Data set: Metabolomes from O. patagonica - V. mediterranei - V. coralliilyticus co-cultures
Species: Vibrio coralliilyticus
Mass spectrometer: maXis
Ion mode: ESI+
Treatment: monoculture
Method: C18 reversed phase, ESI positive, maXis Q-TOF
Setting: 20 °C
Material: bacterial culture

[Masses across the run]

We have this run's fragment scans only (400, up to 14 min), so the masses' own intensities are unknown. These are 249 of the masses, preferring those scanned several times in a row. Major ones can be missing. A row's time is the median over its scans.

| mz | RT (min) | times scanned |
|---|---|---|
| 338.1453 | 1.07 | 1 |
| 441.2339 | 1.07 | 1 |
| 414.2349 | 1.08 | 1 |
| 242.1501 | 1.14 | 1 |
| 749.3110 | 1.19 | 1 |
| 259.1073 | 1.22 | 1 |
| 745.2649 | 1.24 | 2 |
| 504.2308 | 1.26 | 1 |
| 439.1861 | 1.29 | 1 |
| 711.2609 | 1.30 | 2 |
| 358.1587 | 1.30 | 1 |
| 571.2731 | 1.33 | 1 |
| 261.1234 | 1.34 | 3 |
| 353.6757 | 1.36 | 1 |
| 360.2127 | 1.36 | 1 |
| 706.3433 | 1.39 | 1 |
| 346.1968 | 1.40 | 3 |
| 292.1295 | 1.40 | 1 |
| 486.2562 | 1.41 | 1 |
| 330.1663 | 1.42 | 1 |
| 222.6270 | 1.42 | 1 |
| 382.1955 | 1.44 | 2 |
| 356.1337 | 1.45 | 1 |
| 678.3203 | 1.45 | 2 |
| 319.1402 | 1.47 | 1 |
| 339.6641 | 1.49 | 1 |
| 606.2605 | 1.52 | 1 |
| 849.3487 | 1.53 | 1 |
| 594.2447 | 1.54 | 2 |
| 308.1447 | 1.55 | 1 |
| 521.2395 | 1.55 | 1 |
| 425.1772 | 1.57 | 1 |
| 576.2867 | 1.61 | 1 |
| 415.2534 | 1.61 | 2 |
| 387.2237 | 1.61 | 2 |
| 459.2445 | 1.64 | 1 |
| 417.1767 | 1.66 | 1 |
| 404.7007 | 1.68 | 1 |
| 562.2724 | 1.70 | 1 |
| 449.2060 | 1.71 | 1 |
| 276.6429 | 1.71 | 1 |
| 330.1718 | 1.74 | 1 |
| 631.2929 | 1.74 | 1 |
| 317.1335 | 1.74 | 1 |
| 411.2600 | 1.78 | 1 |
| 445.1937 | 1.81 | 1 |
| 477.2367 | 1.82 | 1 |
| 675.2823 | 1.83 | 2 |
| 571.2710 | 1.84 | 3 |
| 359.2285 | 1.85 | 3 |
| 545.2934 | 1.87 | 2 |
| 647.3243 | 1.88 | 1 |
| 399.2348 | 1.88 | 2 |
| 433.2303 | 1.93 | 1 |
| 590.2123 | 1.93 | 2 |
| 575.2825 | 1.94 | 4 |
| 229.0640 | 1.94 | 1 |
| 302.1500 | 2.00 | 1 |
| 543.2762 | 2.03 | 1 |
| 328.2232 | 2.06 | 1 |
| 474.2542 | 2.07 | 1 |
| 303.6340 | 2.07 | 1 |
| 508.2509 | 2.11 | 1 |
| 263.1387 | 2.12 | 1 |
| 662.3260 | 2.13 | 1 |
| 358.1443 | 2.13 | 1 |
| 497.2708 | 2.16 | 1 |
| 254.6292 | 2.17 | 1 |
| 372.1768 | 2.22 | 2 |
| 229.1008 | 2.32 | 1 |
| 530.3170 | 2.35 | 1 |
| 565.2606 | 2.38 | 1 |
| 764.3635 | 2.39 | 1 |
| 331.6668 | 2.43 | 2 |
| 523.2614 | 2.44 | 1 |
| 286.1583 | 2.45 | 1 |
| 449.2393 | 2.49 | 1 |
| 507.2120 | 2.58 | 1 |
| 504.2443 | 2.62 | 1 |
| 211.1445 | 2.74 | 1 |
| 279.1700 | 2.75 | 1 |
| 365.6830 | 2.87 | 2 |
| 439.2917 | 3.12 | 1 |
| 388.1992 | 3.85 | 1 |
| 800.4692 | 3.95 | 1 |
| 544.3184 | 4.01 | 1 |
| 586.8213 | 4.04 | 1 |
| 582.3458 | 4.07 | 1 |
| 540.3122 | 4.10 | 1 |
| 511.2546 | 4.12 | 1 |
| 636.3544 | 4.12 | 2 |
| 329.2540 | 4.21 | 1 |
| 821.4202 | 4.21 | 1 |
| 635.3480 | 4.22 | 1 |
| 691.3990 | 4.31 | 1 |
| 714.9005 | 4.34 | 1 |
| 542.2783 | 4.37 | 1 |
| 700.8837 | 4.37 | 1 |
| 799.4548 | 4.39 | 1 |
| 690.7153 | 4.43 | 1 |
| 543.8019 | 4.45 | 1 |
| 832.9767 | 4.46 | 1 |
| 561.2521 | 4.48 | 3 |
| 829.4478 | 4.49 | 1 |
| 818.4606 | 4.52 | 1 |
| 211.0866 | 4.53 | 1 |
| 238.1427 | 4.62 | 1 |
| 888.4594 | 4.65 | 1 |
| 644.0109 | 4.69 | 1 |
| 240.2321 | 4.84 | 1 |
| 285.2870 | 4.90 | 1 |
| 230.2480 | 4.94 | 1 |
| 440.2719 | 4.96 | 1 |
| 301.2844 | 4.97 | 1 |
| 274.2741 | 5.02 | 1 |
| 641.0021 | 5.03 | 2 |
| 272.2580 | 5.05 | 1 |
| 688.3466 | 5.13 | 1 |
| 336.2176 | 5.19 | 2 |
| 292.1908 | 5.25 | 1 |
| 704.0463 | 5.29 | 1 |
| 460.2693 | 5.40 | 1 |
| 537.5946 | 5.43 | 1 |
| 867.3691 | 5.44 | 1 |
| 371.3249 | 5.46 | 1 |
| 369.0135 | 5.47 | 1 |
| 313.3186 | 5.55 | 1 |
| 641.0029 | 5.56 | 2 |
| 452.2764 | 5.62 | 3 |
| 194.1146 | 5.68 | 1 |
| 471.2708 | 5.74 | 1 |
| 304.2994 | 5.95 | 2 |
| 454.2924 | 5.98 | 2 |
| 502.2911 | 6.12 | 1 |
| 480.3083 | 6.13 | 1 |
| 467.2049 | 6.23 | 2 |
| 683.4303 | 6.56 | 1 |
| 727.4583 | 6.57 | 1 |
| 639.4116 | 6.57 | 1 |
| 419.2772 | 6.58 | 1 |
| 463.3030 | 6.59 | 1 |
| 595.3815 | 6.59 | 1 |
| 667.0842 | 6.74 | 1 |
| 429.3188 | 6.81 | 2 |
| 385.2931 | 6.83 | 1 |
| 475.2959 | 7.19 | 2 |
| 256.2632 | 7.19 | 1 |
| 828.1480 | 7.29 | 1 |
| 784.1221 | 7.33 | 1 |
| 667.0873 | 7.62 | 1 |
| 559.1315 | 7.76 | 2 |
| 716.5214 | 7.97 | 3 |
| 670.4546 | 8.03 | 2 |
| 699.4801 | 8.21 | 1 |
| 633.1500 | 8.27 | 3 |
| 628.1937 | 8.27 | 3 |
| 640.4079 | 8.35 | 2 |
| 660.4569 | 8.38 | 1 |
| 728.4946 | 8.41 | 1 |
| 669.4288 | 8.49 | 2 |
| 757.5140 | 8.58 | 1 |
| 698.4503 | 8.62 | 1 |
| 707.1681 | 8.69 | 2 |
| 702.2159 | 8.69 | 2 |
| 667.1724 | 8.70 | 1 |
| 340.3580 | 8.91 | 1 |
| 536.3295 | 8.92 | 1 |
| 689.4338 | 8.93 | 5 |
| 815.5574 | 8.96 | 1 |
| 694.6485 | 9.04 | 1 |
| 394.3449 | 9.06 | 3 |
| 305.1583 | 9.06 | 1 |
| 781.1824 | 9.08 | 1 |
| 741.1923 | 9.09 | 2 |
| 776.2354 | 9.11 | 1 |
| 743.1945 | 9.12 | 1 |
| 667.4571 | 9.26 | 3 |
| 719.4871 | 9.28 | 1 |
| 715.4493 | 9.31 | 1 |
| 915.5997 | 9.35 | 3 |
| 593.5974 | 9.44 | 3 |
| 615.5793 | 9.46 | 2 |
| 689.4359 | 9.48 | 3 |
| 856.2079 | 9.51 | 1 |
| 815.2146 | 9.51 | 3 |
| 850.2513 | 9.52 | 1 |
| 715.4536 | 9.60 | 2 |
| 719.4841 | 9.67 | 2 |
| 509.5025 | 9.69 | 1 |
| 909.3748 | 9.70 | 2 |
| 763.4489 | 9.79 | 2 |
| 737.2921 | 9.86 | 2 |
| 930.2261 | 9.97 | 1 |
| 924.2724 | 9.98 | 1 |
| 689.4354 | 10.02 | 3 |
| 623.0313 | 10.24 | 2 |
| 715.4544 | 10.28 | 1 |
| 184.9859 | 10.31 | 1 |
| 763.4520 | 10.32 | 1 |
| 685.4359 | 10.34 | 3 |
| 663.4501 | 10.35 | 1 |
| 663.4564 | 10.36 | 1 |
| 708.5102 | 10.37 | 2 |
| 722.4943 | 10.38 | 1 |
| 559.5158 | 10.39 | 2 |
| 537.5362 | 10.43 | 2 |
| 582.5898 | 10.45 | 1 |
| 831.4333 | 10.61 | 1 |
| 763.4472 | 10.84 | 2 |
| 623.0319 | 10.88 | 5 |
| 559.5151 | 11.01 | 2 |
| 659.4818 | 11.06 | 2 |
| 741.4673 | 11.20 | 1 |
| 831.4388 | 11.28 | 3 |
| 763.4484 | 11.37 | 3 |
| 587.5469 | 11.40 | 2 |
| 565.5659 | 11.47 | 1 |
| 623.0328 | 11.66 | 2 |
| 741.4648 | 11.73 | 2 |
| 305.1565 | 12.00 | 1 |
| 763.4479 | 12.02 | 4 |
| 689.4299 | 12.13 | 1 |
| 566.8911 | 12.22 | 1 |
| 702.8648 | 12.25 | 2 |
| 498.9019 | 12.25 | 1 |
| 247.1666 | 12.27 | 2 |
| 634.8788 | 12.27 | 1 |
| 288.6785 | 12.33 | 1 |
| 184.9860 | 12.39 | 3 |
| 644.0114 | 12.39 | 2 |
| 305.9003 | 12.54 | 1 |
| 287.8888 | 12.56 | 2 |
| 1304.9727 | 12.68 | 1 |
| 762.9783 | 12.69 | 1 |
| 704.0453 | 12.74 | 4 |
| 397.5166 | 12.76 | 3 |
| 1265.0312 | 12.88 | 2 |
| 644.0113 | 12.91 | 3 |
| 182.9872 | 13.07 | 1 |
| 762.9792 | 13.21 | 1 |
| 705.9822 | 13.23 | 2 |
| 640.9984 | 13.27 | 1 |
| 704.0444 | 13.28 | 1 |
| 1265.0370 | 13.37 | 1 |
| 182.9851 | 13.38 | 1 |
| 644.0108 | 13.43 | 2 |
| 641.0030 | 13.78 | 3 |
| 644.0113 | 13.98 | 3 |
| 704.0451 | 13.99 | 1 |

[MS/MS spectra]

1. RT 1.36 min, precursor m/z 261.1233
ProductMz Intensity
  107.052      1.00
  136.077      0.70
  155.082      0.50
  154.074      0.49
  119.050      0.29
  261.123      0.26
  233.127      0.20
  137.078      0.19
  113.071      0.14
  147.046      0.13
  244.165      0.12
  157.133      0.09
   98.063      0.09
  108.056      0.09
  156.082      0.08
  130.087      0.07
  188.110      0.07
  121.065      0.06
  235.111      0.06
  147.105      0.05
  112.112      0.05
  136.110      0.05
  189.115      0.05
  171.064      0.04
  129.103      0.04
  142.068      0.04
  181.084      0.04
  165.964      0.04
[M+H]+ of C14H16N2O3; probably cyclo(tyrosyl-prolyl), O=C1NC(Cc2ccc(O)cc2)C(=O)N2CCCC12 or a near isomer. Likely class: Carboxylic acids and derivatives.
Peaks:
113.071 C5H9N2O+ loss of C9H8O2
119.050 C8H7O+ loss of C6H10N2O2
121.065 C8H9O+ loss of C6H8N2O2
130.087 C6H12NO2+ loss of C8H5NO
136.077 C8H10NO+ loss of C6H7NO2
155.082 C7H11N2O2+ loss of C7H6O
233.127 C13H17N2O2+ loss of CO
261.123 precursor

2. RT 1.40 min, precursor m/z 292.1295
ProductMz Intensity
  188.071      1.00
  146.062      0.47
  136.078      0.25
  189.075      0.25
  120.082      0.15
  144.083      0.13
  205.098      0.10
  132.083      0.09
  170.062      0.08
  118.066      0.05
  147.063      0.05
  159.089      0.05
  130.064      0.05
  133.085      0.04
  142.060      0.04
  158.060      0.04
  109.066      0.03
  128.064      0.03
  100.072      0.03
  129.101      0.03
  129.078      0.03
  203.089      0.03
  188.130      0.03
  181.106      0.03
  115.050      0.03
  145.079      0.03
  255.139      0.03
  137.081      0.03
Tentatively NC(CO)C(=O)NC(Cc1c[nH]c2ccccc12)C(=O)O or a related isomer (C14H17N3O4, [M+H]+). Likely class: Carboxylic acids and derivatives.
Peaks:
118.066 C8H8N+ loss of C6H10N2O4
120.082 C8H10N+ loss of C6H8N2O4
188.071 C11H10NO2+ loss of C3H8N2O2
205.098 C11H13N2O2+ loss of C3H5NO2

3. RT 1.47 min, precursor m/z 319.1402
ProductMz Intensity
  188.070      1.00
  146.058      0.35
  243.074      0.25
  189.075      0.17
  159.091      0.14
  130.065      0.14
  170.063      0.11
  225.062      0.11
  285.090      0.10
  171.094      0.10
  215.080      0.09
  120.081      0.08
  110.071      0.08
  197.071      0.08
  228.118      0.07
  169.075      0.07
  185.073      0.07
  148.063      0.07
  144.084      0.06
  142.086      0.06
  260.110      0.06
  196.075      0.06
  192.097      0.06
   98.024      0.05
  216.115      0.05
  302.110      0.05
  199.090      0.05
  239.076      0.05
[M+H]+ of C15H18N4O4; probably Asn-Trp, NC(=O)CC(N)C(=O)NC(Cc1c[nH]c2ccccc12)C(=O)O or a near isomer. Likely class: Carboxylic acids and derivatives.
Peaks:
98.024 C4H4NO2+
110.071 C5H8N3+
120.081 C8H10N+ loss of C7H9N3O4
130.065 C9H8N+ loss of C6H11N3O4
142.086 C7H12NO2+ loss of C8H7N3O2
159.091 C10H11N2+ loss of C5H8N2O4
169.075 C11H9N2+ loss of C4H10N2O4
188.070 C11H10NO2+ loss of C4H9N3O2
192.097 C6H14N3O4+ loss of C9H5N
196.075 C13H10NO+ loss of C2H9N3O3
197.071 C12H9N2O+ loss of C3H10N2O3
215.080 C12H11N2O2+ loss of C3H8N2O2
225.062 C8H9N4O4+ loss of C7H10
239.076 C9H11N4O4+ loss of C6H8

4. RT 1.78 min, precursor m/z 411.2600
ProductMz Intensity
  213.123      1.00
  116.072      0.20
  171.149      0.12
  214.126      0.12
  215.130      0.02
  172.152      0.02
Tentatively CC(C)C(N)C(=O)NC(C(=O)N1CCCC1C(=O)N1CCCC1C(=O)O)C(C)C or a related isomer (C20H34N4O5, [M+H]+). Likely class: Polypeptides.
Peaks:
116.072 C5H10NO2+
171.149 C9H19N2O+
213.123 C10H17N2O3+ loss of C10H18N2O2

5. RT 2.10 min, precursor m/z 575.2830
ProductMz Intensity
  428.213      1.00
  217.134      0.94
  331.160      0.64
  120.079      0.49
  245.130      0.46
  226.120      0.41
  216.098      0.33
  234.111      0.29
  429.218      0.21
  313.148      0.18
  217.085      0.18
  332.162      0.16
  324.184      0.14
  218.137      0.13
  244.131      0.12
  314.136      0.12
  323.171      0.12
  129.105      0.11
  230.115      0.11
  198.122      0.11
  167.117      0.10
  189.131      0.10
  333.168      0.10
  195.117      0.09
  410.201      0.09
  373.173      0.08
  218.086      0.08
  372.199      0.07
[M+H]+ of C27H38N6O8; probably NC(=O)CCC(NC(=O)C1CCCN1C(=O)C1CCCN1C(=O)C(N)Cc1ccccc1)C(=O)NC(CO)C(=O)O or a near isomer. Likely class: Polypeptides.
Peaks:
167.117 C9H15N2O+
195.117 C15H15+
216.098 C8H14N3O4+
217.134 C13H17N2O+
230.115 C9H16N3O4+
245.130 C14H17N2O2+
314.136 C13H20N3O6+
324.184 C18H22N5O+
428.213 C18H30N5O7+ loss of C9H9NO

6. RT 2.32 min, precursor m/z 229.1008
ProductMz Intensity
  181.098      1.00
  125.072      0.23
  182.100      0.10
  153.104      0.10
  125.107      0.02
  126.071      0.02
Tentatively cyclo(methionylpropyl), CSCCC1NC(=O)C2CCCN2C1=O or a related isomer (C10H16N2O2S, [M+H]+).
Peaks:
125.072 C6H9N2O+ loss of C4H8OS
153.104 C8H13N2O+ loss of C2H4OS
181.098 C9H13N2O2+ loss of CH4S

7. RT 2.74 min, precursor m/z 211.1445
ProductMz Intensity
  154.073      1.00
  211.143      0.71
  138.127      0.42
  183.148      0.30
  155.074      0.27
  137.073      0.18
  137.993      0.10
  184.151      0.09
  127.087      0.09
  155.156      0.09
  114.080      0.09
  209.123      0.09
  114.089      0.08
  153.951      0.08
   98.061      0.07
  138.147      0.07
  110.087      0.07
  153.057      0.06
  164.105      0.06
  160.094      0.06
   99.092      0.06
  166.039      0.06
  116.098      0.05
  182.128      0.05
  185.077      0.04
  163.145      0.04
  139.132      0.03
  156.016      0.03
Tentatively Cyclo(proline-leucine), CC(C)CC1NC(=O)C2CCCN2C1=O or a related isomer (C11H18N2O2, [M+H]+). Likely class: Carboxylic acids and derivatives.
Peaks:
98.061 C5H8NO+ loss of C6H11NO
99.092 C5H11N2+ loss of C6H8O2
127.087 C6H11N2O+ loss of C5H8O
138.127 C9H16N+ loss of C2H3NO2
211.143 precursor

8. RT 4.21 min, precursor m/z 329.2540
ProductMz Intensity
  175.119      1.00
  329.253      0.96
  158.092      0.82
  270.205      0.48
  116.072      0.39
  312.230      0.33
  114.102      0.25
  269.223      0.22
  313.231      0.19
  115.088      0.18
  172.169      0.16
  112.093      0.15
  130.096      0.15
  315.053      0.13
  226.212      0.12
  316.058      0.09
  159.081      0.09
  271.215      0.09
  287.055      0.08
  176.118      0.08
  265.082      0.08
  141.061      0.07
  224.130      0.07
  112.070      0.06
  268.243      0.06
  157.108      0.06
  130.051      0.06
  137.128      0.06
[M+H]+ of C16H32N4O3. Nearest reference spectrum C10:0 N-Acyl Arginine, N(CCCC(NC(=O)CCCCCCCCC)C(=O)O)=C(N)N; the fit is partial, so an isomer is as likely.
Peaks:
114.102 C5H12N3+
116.072 C5H10NO2+
157.108 C6H13N4O+ loss of C10H20O2
158.092 C6H12N3O2+ loss of C10H21NO
172.169 C10H22NO+ loss of C6H11N3O2
175.119 C6H15N4O2+ loss of C10H18O
176.118 C10H14N3+
269.223 C15H29N2O2+ loss of CH4N2O
312.230 C16H30N3O3+ loss of NH3
329.253 precursor

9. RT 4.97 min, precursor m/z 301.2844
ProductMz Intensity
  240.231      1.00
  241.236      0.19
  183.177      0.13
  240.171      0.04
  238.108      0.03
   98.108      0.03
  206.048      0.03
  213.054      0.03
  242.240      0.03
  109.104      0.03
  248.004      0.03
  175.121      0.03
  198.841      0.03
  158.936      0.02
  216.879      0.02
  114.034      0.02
Tentatively lauramidopropyl dimethylamine oxide, CCCCCCCCCCCC(=O)NCCC[N+](C)(C)[O-] or a related isomer (C17H36N2O2, [M+H]+). A better scan would help confirm this.
Peaks:
240.231 C15H30NO+ loss of C2H7NO

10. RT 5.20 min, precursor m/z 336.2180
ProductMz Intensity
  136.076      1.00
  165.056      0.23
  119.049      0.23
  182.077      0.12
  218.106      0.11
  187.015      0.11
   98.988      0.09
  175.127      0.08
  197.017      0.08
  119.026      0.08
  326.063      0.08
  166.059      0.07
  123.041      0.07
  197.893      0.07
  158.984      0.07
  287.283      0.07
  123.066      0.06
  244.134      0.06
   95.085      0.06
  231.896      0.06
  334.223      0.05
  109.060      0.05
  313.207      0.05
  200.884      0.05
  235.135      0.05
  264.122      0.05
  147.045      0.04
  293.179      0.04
[M+H]+ of C19H29NO4; probably C10:0 N-Acyl Tyrosine, CCCCCCCCCC(=O)NC(Cc1ccc(O)cc1)C(=O)O or a near isomer. Likely class: Carboxylic acids and derivatives.
Peaks:
95.085 C7H11+
119.049 C8H7O+
123.066 C4H11O4+
136.076 C8H10NO+
165.056 C9H9O3+ loss of C10H21NO
264.122 C14H18NO4+ loss of C5H12
Chance of each structure for C19H29NO4 [M+H]+:
C10:0 N-Acyl Tyrosine, CCCCCCCCCC(=O)NC(Cc1ccc(O)cc1)C(=O)O, p=0.43
not listed, p=0.57

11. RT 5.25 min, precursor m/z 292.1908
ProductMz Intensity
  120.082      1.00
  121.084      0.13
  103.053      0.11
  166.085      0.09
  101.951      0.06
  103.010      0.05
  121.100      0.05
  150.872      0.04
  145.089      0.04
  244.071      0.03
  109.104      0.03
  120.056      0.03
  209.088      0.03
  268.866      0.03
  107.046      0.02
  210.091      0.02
Tentatively Phe-C8:0, CCCCCCCC(=O)NC(Cc1ccccc1)C(=O)O (C17H25NO3, [M+H]+). Likely class: Carboxylic acids and derivatives.
Peaks:
103.053 C8H7+ loss of C9H19NO3
120.082 C8H10N+ loss of C9H16O3
121.100 C9H13+ loss of C8H13NO3
166.085 C9H12NO2+ loss of C8H14O
Chance of each structure for C17H25NO3 [M+H]+:
Phe-C8:0, CCCCCCCC(=O)NC(Cc1ccccc1)C(=O)O, p=0.60
not listed, p=0.40

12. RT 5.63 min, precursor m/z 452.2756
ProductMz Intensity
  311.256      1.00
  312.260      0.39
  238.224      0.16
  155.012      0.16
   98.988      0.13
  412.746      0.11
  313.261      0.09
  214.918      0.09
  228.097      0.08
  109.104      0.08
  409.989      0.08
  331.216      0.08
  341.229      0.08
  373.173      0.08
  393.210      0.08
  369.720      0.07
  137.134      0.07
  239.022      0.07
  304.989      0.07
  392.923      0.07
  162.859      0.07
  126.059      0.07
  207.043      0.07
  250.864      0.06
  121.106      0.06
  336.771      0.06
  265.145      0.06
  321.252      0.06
LPE 16:1, C21H42NO7P, [M+H]+; lysophosphatidylethanolamine by its class-specific fragments.
Peaks:
311.256 C19H35O3+ loss of C2H8NO4P

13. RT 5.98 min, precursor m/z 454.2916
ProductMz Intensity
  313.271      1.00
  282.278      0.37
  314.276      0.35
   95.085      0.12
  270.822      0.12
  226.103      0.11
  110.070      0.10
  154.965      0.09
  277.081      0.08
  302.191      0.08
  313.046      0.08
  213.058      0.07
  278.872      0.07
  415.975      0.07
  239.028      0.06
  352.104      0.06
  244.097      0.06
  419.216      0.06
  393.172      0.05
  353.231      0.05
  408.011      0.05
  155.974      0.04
Lipid: LPE 16:0 (C21H44NO7P, [M+H]+).
Peaks:
95.085 C7H11+
282.278 C18H36NO+ loss of C3H9O6P

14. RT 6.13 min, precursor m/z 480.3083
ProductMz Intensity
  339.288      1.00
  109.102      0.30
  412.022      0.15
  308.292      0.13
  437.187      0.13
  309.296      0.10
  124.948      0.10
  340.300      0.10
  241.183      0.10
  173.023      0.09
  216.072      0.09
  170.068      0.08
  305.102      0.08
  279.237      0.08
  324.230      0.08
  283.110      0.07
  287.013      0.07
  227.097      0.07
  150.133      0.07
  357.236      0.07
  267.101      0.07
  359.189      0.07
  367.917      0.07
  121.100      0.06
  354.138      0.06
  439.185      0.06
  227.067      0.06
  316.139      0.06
Lipid: LPE 18:1 (C23H46NO7P, [M+H]+).
Peaks:
109.102 C8H13+
121.100 C9H13+
227.067 C7H16O6P+
267.101 C10H20O6P+
324.230 C15H35NO4P+ loss of C8H12O3
339.288 C21H39O3+ loss of C2H8NO4P

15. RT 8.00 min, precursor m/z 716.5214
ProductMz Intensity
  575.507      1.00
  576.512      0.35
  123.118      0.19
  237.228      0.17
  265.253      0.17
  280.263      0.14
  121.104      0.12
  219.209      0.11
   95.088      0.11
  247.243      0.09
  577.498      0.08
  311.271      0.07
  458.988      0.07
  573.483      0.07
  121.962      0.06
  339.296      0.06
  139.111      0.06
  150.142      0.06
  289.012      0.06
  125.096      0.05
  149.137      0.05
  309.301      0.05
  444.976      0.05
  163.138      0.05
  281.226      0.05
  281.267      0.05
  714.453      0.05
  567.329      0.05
Lipid: PE 34:2 (C39H74NO8P, [M+H]+).
Peaks:
123.118 C9H15+
125.096 C8H13O+
139.111 C9H15O+
247.243 C18H31+
265.253 C18H33O+
280.263 C18H34NO+
575.507 C37H67O4+ loss of C2H8NO4P
577.498 C33H70O5P+ loss of C6H5NO3

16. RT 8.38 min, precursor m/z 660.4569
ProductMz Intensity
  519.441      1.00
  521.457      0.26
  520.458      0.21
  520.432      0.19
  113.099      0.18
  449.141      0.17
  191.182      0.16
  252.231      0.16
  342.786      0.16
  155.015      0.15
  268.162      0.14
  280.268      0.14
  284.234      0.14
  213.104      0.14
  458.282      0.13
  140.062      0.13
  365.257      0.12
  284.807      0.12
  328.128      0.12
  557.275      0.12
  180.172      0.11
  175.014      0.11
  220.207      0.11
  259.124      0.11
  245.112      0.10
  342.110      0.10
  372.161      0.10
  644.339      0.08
PE 30:2, C35H66NO8P, [M+H]+; phosphatidylethanolamine by its class-specific fragments.
Peaks:
175.014 C6H8O4P+
220.207 C15H26N+
252.231 C16H30NO+
519.441 C33H59O4+ loss of C2H8NO4P
521.457 C33H61O4+ loss of C2H6NO4P

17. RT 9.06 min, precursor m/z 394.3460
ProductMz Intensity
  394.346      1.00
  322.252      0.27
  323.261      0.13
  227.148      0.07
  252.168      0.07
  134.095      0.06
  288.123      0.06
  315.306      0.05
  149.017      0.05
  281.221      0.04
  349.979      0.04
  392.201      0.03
[M+H]+ of C28H43N, probably DODPA, CC(C)(C)CC(C)(C)c1ccc(Nc2ccc(C(C)(C)CC(C)(C)C)cc2)cc1. Likely class: Benzene and substituted derivatives.
Peaks:
134.095 C9H12N+
315.306 C23H39+ loss of C5H5N
322.252 C23H32N+ (*C(C)(C)c1ccc(Nc2ccc(C(C)(C)CC(C)(C)C)cc2)cc1)
394.346 precursor
Chance of each structure for C28H43N [M+H]+:
DODPA, CC(C)(C)CC(C)(C)c1ccc(Nc2ccc(C(C)(C)CC(C)(C)C)cc2)cc1, p=0.76
not listed, p=0.24

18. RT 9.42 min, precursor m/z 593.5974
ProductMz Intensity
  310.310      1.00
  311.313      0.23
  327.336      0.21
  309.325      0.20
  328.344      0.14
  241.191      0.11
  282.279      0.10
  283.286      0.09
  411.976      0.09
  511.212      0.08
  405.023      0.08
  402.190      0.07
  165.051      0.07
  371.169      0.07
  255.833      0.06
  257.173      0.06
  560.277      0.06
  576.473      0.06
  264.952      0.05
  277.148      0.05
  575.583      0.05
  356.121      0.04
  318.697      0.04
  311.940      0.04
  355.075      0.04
[M+H]+ of C38H76N2O2; probably CCCCCCCCCCCCCCCCCC(=O)NCCNC(=O)CCCCCCCCCCCCCCCCC or a near isomer. Likely class: Fatty Acyls.
Peaks:
241.191 C13H25N2O2+
282.279 C18H36NO+
309.325 C20H41N2+
310.310 C20H40NO+
327.336 C20H43N2O+
575.583 C38H75N2O+ loss of H2O

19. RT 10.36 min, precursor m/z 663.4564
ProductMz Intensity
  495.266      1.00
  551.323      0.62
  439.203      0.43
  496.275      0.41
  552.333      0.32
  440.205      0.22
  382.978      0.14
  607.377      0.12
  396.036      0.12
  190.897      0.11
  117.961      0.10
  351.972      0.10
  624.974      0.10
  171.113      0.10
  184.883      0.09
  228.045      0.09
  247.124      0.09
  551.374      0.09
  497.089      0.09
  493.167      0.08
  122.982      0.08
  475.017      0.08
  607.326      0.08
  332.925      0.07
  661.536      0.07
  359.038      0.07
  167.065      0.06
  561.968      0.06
Tentatively Tris(2,4-di-tert-butylphenyl)phosphate, CC(C)(C)c1ccc(OP(=O)(Oc2ccc(C(C)(C)C)cc2C(C)(C)C)Oc2ccc(C(C)(C)C)cc2C(C)(C)C)c(C(C)(C)C)c1 or a related isomer (C42H63O4P, [M+H]+). Likely class: Organic phosphoric acids and derivatives.
Peaks:
439.203 C26H32O4P+
495.266 C30H40O4P+ loss of C12H24
Chance of each structure for C42H63O4P [M+H]+:
Tris(2,4-di-tert-butylphenyl)phosphate, CC(C)(C)c1ccc(OP(=O)(Oc2ccc(C(C)(C)C)cc2C(C)(C)C)Oc2ccc(C(C)(C)C)cc2C(C)(C)C)c(C(C)(C)C)c1, p=0.43
tris(2,3-ditert-butylphenyl) phosphate, CC(C)(C)c1cccc(OP(=O)(Oc2cccc(C(C)(C)C)c2C(C)(C)C)Oc2cccc(C(C)(C)C)c2C(C)(C)C)c1C(C)(C)C, p=0.05
tris(2,5-ditert-butylphenyl) phosphate, CC(C)(C)c1ccc(C(C)(C)C)c(OP(=O)(Oc2cc(C(C)(C)C)ccc2C(C)(C)C)Oc2cc(C(C)(C)C)ccc2C(C)(C)C)c1, p=0.03
not listed, p=0.49

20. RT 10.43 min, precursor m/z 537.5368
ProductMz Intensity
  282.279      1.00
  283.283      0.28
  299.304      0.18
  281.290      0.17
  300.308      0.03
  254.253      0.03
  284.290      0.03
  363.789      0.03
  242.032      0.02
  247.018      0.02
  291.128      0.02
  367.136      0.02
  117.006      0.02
Tentatively N-[2-(hexadecanoylamino)ethyl]hexadecanamide, CCCCCCCCCCCCCCCC(=O)NCCNC(=O)CCCCCCCCCCCCCCC or a related isomer (C34H68N2O2, [M+H]+). A better scan would help confirm this.
Peaks:
282.279 C18H36NO+
299.304 C18H39N2O+

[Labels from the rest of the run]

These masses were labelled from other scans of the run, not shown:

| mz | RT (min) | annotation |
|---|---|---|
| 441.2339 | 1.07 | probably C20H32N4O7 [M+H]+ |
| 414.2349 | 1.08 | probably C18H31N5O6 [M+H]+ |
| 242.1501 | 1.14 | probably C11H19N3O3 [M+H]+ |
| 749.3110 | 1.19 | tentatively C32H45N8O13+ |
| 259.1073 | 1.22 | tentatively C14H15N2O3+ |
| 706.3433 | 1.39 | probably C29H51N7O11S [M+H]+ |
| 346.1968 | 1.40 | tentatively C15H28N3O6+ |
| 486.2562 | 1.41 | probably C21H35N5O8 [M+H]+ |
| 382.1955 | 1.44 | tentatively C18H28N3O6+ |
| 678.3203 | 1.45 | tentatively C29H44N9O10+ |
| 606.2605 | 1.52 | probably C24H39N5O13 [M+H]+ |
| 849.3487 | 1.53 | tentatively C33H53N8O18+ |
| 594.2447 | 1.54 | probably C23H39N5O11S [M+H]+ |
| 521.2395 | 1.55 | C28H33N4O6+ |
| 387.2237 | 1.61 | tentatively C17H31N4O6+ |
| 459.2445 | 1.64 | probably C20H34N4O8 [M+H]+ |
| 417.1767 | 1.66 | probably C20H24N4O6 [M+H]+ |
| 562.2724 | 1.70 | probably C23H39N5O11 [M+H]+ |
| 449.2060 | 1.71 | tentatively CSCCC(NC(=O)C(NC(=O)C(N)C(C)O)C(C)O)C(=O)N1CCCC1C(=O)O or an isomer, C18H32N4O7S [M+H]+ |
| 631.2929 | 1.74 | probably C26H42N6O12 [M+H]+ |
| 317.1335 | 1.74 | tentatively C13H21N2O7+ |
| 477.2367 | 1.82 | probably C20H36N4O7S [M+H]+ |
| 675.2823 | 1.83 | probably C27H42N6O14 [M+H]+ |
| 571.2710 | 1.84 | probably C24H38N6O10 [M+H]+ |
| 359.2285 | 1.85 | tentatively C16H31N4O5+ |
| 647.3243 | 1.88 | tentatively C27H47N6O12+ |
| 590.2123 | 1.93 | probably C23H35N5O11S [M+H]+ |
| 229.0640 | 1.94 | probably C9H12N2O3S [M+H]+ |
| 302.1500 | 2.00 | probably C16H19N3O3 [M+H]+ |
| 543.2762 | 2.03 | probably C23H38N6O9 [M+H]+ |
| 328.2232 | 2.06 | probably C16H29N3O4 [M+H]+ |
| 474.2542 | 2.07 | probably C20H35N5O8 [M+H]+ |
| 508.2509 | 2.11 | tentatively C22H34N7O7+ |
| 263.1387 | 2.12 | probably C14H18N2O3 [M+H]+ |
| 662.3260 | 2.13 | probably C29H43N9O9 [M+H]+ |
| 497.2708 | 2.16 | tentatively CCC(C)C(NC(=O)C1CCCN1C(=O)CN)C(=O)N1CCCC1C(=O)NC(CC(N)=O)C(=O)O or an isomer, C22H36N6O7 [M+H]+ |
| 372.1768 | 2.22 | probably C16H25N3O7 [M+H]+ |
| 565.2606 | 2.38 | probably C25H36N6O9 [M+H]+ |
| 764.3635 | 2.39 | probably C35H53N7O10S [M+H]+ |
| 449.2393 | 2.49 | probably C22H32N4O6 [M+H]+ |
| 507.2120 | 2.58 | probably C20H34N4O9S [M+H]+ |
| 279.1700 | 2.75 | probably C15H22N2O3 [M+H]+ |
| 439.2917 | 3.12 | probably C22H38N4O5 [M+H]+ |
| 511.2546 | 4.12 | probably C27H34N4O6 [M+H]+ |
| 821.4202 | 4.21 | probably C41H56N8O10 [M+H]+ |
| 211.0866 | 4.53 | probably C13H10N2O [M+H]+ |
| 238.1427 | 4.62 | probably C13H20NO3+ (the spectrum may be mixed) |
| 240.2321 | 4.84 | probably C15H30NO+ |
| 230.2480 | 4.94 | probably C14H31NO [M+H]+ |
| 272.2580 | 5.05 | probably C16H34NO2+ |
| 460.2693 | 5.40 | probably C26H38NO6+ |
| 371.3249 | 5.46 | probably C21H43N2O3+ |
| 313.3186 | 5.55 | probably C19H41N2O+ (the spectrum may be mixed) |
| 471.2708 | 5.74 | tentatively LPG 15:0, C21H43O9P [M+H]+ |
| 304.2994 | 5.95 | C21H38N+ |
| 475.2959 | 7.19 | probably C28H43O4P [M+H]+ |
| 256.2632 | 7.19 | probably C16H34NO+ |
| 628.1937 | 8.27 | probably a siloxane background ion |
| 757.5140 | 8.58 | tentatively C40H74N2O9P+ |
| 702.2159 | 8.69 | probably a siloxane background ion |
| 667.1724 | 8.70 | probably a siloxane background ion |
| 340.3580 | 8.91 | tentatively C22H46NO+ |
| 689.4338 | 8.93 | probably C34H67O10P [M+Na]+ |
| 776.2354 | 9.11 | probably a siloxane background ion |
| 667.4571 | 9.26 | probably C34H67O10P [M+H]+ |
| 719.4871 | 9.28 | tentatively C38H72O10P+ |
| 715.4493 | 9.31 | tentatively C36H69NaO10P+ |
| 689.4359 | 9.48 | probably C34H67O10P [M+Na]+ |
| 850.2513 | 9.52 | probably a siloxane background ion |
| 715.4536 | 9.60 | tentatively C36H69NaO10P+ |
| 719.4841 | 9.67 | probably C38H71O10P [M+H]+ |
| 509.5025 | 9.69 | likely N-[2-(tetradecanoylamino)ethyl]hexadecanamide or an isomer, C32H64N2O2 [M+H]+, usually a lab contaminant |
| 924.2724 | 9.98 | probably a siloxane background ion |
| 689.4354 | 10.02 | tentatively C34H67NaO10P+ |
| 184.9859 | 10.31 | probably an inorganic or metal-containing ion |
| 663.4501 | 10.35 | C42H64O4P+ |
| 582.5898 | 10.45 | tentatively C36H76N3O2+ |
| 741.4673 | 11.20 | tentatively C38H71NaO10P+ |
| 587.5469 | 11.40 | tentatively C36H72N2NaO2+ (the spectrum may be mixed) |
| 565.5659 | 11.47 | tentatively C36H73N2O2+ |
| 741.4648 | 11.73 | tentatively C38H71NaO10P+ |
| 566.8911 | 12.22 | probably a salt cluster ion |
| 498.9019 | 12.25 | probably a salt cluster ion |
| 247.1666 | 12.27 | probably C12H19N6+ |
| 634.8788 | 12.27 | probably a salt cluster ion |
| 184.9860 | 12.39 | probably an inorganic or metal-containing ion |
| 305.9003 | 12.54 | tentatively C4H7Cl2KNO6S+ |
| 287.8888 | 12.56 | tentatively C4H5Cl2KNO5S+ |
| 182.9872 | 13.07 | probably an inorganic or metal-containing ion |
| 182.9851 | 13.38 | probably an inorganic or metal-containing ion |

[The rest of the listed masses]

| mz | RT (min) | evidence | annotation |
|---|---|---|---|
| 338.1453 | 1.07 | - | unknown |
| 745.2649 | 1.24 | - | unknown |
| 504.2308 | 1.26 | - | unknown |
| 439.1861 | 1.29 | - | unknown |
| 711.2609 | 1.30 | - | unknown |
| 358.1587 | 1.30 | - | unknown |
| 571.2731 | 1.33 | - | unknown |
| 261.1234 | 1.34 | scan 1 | likely cyclo(tyrosyl-prolyl) or an isomer, C14H16N2O3 [M+H]+ |
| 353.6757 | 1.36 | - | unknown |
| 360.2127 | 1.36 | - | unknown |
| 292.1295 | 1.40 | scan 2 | tentatively NC(CO)C(=O)NC(Cc1c[nH]c2ccccc12)C(=O)O or an isomer, C14H17N3O4 [M+H]+ |
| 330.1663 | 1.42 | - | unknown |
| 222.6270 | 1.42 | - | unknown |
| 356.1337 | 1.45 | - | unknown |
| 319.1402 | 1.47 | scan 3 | likely Asn-Trp or an isomer, C15H18N4O4 [M+H]+ |
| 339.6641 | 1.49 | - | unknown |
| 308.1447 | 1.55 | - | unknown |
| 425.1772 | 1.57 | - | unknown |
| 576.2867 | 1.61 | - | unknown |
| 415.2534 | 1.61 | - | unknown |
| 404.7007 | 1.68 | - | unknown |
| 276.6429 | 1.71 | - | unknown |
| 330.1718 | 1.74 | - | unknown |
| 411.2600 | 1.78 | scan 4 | tentatively CC(C)C(N)C(=O)NC(C(=O)N1CCCC1C(=O)N1CCCC1C(=O)O)C(C)C or an isomer, C20H34N4O5 [M+H]+ |
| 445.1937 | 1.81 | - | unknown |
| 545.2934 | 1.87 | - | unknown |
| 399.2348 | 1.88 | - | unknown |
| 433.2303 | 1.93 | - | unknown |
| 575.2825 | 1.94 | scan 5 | likely NC(=O)CCC(NC(=O)C1CCCN1C(=O)C1CCCN1C(=O)C(N)Cc1ccccc1)C(=O)NC(CO)C(=O)O or an isomer, C27H38N6O8 [M+H]+ |
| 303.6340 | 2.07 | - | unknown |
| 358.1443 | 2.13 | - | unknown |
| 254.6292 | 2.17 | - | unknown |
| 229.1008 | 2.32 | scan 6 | tentatively cyclo(methionylpropyl) or an isomer, C10H16N2O2S [M+H]+ |
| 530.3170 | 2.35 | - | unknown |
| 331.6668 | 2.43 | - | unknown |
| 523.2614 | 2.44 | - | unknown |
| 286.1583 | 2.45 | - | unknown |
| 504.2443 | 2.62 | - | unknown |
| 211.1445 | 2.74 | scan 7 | tentatively Cyclo(proline-leucine) or an isomer, C11H18N2O2 [M+H]+ |
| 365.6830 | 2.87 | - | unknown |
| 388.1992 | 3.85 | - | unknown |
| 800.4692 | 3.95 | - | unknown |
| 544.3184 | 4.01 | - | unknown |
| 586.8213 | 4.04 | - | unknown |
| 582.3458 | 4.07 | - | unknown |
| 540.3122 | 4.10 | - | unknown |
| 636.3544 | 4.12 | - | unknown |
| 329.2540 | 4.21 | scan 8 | tentatively C10:0 N-Acyl Arginine or an isomer, C16H32N4O3 [M+H]+ |
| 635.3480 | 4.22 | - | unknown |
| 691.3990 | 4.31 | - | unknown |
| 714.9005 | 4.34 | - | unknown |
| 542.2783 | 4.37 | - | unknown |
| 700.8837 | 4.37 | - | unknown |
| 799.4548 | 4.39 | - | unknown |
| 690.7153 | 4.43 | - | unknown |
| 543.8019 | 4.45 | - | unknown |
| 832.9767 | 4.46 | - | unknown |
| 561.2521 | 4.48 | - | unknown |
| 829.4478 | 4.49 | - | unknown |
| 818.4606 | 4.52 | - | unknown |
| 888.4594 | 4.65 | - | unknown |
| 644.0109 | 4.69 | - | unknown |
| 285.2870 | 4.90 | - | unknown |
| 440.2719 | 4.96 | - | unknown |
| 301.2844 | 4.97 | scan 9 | tentatively lauramidopropyl dimethylamine oxide or an isomer, C17H36N2O2 [M+H]+, usually a lab contaminant |
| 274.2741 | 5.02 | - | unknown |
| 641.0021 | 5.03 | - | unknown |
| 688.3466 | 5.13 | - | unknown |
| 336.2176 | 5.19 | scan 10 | likely C10:0 N-Acyl Tyrosine or an isomer, C19H29NO4 [M+H]+ |
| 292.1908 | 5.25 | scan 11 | tentatively Phe-C8:0, C17H25NO3 [M+H]+ |
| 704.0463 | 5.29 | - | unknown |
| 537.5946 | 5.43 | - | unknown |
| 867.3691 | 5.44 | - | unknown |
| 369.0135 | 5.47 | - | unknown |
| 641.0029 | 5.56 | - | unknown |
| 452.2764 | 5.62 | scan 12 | LPE 16:1, C21H42NO7P [M+H]+ |
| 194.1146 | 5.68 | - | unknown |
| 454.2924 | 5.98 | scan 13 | LPE 16:0, C21H44NO7P [M+H]+ |
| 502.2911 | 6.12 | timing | probably [M+Na]+ of the molecule that gives 480.3083 (LPE 18:1) |
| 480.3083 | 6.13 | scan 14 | LPE 18:1, C23H46NO7P [M+H]+ |
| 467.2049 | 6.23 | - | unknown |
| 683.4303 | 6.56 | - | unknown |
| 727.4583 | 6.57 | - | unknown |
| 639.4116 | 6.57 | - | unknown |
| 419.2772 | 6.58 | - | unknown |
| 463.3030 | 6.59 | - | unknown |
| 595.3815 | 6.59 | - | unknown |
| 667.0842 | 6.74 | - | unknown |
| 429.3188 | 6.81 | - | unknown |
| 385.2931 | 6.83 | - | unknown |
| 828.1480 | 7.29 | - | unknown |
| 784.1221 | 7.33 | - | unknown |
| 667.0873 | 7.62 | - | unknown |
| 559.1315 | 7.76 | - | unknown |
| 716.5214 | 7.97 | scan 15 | PE 34:2, C39H74NO8P [M+H]+ |
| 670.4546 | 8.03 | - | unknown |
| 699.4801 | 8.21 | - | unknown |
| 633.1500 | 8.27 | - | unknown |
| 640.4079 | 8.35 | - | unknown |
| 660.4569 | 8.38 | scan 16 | PE 30:2, C35H66NO8P [M+H]+ |
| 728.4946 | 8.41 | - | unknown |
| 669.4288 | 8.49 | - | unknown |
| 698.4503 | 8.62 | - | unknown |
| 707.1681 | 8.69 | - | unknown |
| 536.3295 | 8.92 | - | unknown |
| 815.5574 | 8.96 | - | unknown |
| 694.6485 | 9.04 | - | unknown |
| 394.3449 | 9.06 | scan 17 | likely DODPA, C28H43N [M+H]+, usually a lab contaminant |
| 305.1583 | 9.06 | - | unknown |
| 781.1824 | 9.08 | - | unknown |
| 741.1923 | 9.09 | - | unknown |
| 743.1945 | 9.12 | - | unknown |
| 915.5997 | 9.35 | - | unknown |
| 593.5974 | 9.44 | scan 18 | likely CCCCCCCCCCCCCCCCCC(=O)NCCNC(=O)CCCCCCCCCCCCCCCCC or an isomer, C38H76N2O2 [M+H]+, usually a lab contaminant |
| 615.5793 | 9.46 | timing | probably [M+Na]+ of the molecule that gives 593.5974 (C38H76N2O2), usually a lab contaminant |
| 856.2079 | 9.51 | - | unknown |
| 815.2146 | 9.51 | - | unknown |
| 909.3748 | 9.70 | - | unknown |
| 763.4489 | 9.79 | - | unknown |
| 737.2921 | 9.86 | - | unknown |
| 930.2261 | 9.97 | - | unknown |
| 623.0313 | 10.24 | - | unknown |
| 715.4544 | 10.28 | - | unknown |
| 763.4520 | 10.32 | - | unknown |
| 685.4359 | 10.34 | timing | probably [M+Na]+ of the molecule that gives 663.4564 (tentatively Tris(2,4-di-tert-butylphenyl)phosphate or an isomer), usually a lab contaminant |
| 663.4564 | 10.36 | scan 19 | tentatively Tris(2,4-di-tert-butylphenyl)phosphate or an isomer, C42H63O4P [M+H]+, usually a lab contaminant |
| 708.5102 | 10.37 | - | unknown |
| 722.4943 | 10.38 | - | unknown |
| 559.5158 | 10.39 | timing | probably [M+Na]+ of the molecule that gives 537.5362 (tentatively N-[2-(hexadecanoylamino)ethyl]hexadecanamide or an isomer), usually a lab contaminant |
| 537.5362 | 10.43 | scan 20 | tentatively N-[2-(hexadecanoylamino)ethyl]hexadecanamide or an isomer, C34H68N2O2 [M+H]+, usually a lab contaminant |
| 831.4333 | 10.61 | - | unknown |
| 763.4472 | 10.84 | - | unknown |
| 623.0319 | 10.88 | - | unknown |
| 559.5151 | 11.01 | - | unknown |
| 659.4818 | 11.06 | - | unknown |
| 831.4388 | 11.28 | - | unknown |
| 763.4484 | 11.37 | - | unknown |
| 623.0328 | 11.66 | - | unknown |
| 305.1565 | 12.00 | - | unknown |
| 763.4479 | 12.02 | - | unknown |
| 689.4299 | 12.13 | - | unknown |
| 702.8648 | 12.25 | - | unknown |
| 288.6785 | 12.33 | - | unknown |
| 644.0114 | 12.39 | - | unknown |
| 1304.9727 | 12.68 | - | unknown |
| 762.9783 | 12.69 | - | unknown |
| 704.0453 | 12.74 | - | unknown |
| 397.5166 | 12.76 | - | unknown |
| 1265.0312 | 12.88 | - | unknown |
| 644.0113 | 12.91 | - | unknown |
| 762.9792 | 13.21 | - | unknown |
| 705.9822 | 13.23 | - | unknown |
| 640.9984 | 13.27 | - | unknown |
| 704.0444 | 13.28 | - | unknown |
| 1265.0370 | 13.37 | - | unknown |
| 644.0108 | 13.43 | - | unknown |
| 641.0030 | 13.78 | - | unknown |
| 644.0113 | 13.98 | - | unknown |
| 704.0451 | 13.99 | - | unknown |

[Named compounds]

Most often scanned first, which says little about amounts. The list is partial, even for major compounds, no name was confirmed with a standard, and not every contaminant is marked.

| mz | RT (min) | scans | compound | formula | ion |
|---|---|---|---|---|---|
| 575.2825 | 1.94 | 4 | likely NC(=O)CCC(NC(=O)C1CCCN1C(=O)C1CCCN1C(=O)C(N)Cc1ccccc1)C(=O)NC(CO)C(=O)O or an isomer | C27H38N6O8 | [M+H]+ |
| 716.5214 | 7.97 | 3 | PE 34:2 | C39H74NO8P | [M+H]+ |
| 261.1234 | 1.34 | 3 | likely cyclo(tyrosyl-prolyl) or an isomer | C14H16N2O3 | [M+H]+ |
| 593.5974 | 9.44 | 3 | likely CCCCCCCCCCCCCCCCCC(=O)NCCNC(=O)CCCCCCCCCCCCCCCCC or an isomer, usually a lab contaminant | C38H76N2O2 | [M+H]+ |
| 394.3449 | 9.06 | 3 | likely DODPA, usually a lab contaminant | C28H43N | [M+H]+ |
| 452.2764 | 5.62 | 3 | LPE 16:1 | C21H42NO7P | [M+H]+ |
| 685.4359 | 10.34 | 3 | tentatively Tris(2,4-di-tert-butylphenyl)phosphate or an isomer, usually a lab contaminant | C42H63O4P | probably [M+Na]+ |
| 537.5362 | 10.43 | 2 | tentatively N-[2-(hexadecanoylamino)ethyl]hexadecanamide or an isomer, usually a lab contaminant | C34H68N2O2 | [M+H]+ |
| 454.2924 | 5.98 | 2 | LPE 16:0 | C21H44NO7P | [M+H]+ |
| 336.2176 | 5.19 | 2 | likely C10:0 N-Acyl Tyrosine or an isomer | C19H29NO4 | [M+H]+ |
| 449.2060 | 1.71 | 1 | tentatively CSCCC(NC(=O)C(NC(=O)C(N)C(C)O)C(C)O)C(=O)N1CCCC1C(=O)O or an isomer | C18H32N4O7S | [M+H]+ |
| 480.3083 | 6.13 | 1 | LPE 18:1 | C23H46NO7P | [M+H]+ |
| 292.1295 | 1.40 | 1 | tentatively NC(CO)C(=O)NC(Cc1c[nH]c2ccccc12)C(=O)O or an isomer | C14H17N3O4 | [M+H]+ |
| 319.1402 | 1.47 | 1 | likely Asn-Trp or an isomer | C15H18N4O4 | [M+H]+ |
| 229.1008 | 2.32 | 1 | tentatively cyclo(methionylpropyl) or an isomer | C10H16N2O2S | [M+H]+ |
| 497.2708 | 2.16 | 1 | tentatively CCC(C)C(NC(=O)C1CCCN1C(=O)CN)C(=O)N1CCCC1C(=O)NC(CC(N)=O)C(=O)O or an isomer | C22H36N6O7 | [M+H]+ |
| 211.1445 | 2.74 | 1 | tentatively Cyclo(proline-leucine) or an isomer | C11H18N2O2 | [M+H]+ |
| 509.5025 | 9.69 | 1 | likely N-[2-(tetradecanoylamino)ethyl]hexadecanamide or an isomer, usually a lab contaminant | C32H64N2O2 | [M+H]+ |
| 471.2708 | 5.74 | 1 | tentatively LPG 15:0 | C21H43O9P | [M+H]+ |
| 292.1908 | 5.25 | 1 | tentatively Phe-C8:0 | C17H25NO3 | [M+H]+ |
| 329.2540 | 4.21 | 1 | tentatively C10:0 N-Acyl Arginine or an isomer | C16H32N4O3 | [M+H]+ |
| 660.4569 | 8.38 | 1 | PE 30:2 | C35H66NO8P | [M+H]+ |
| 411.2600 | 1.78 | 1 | tentatively CC(C)C(N)C(=O)NC(C(=O)N1CCCC1C(=O)N1CCCC1C(=O)O)C(C)C or an isomer | C20H34N4O5 | [M+H]+ |
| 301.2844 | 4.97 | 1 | tentatively lauramidopropyl dimethylamine oxide or an isomer, usually a lab contaminant | C17H36N2O2 | [M+H]+ |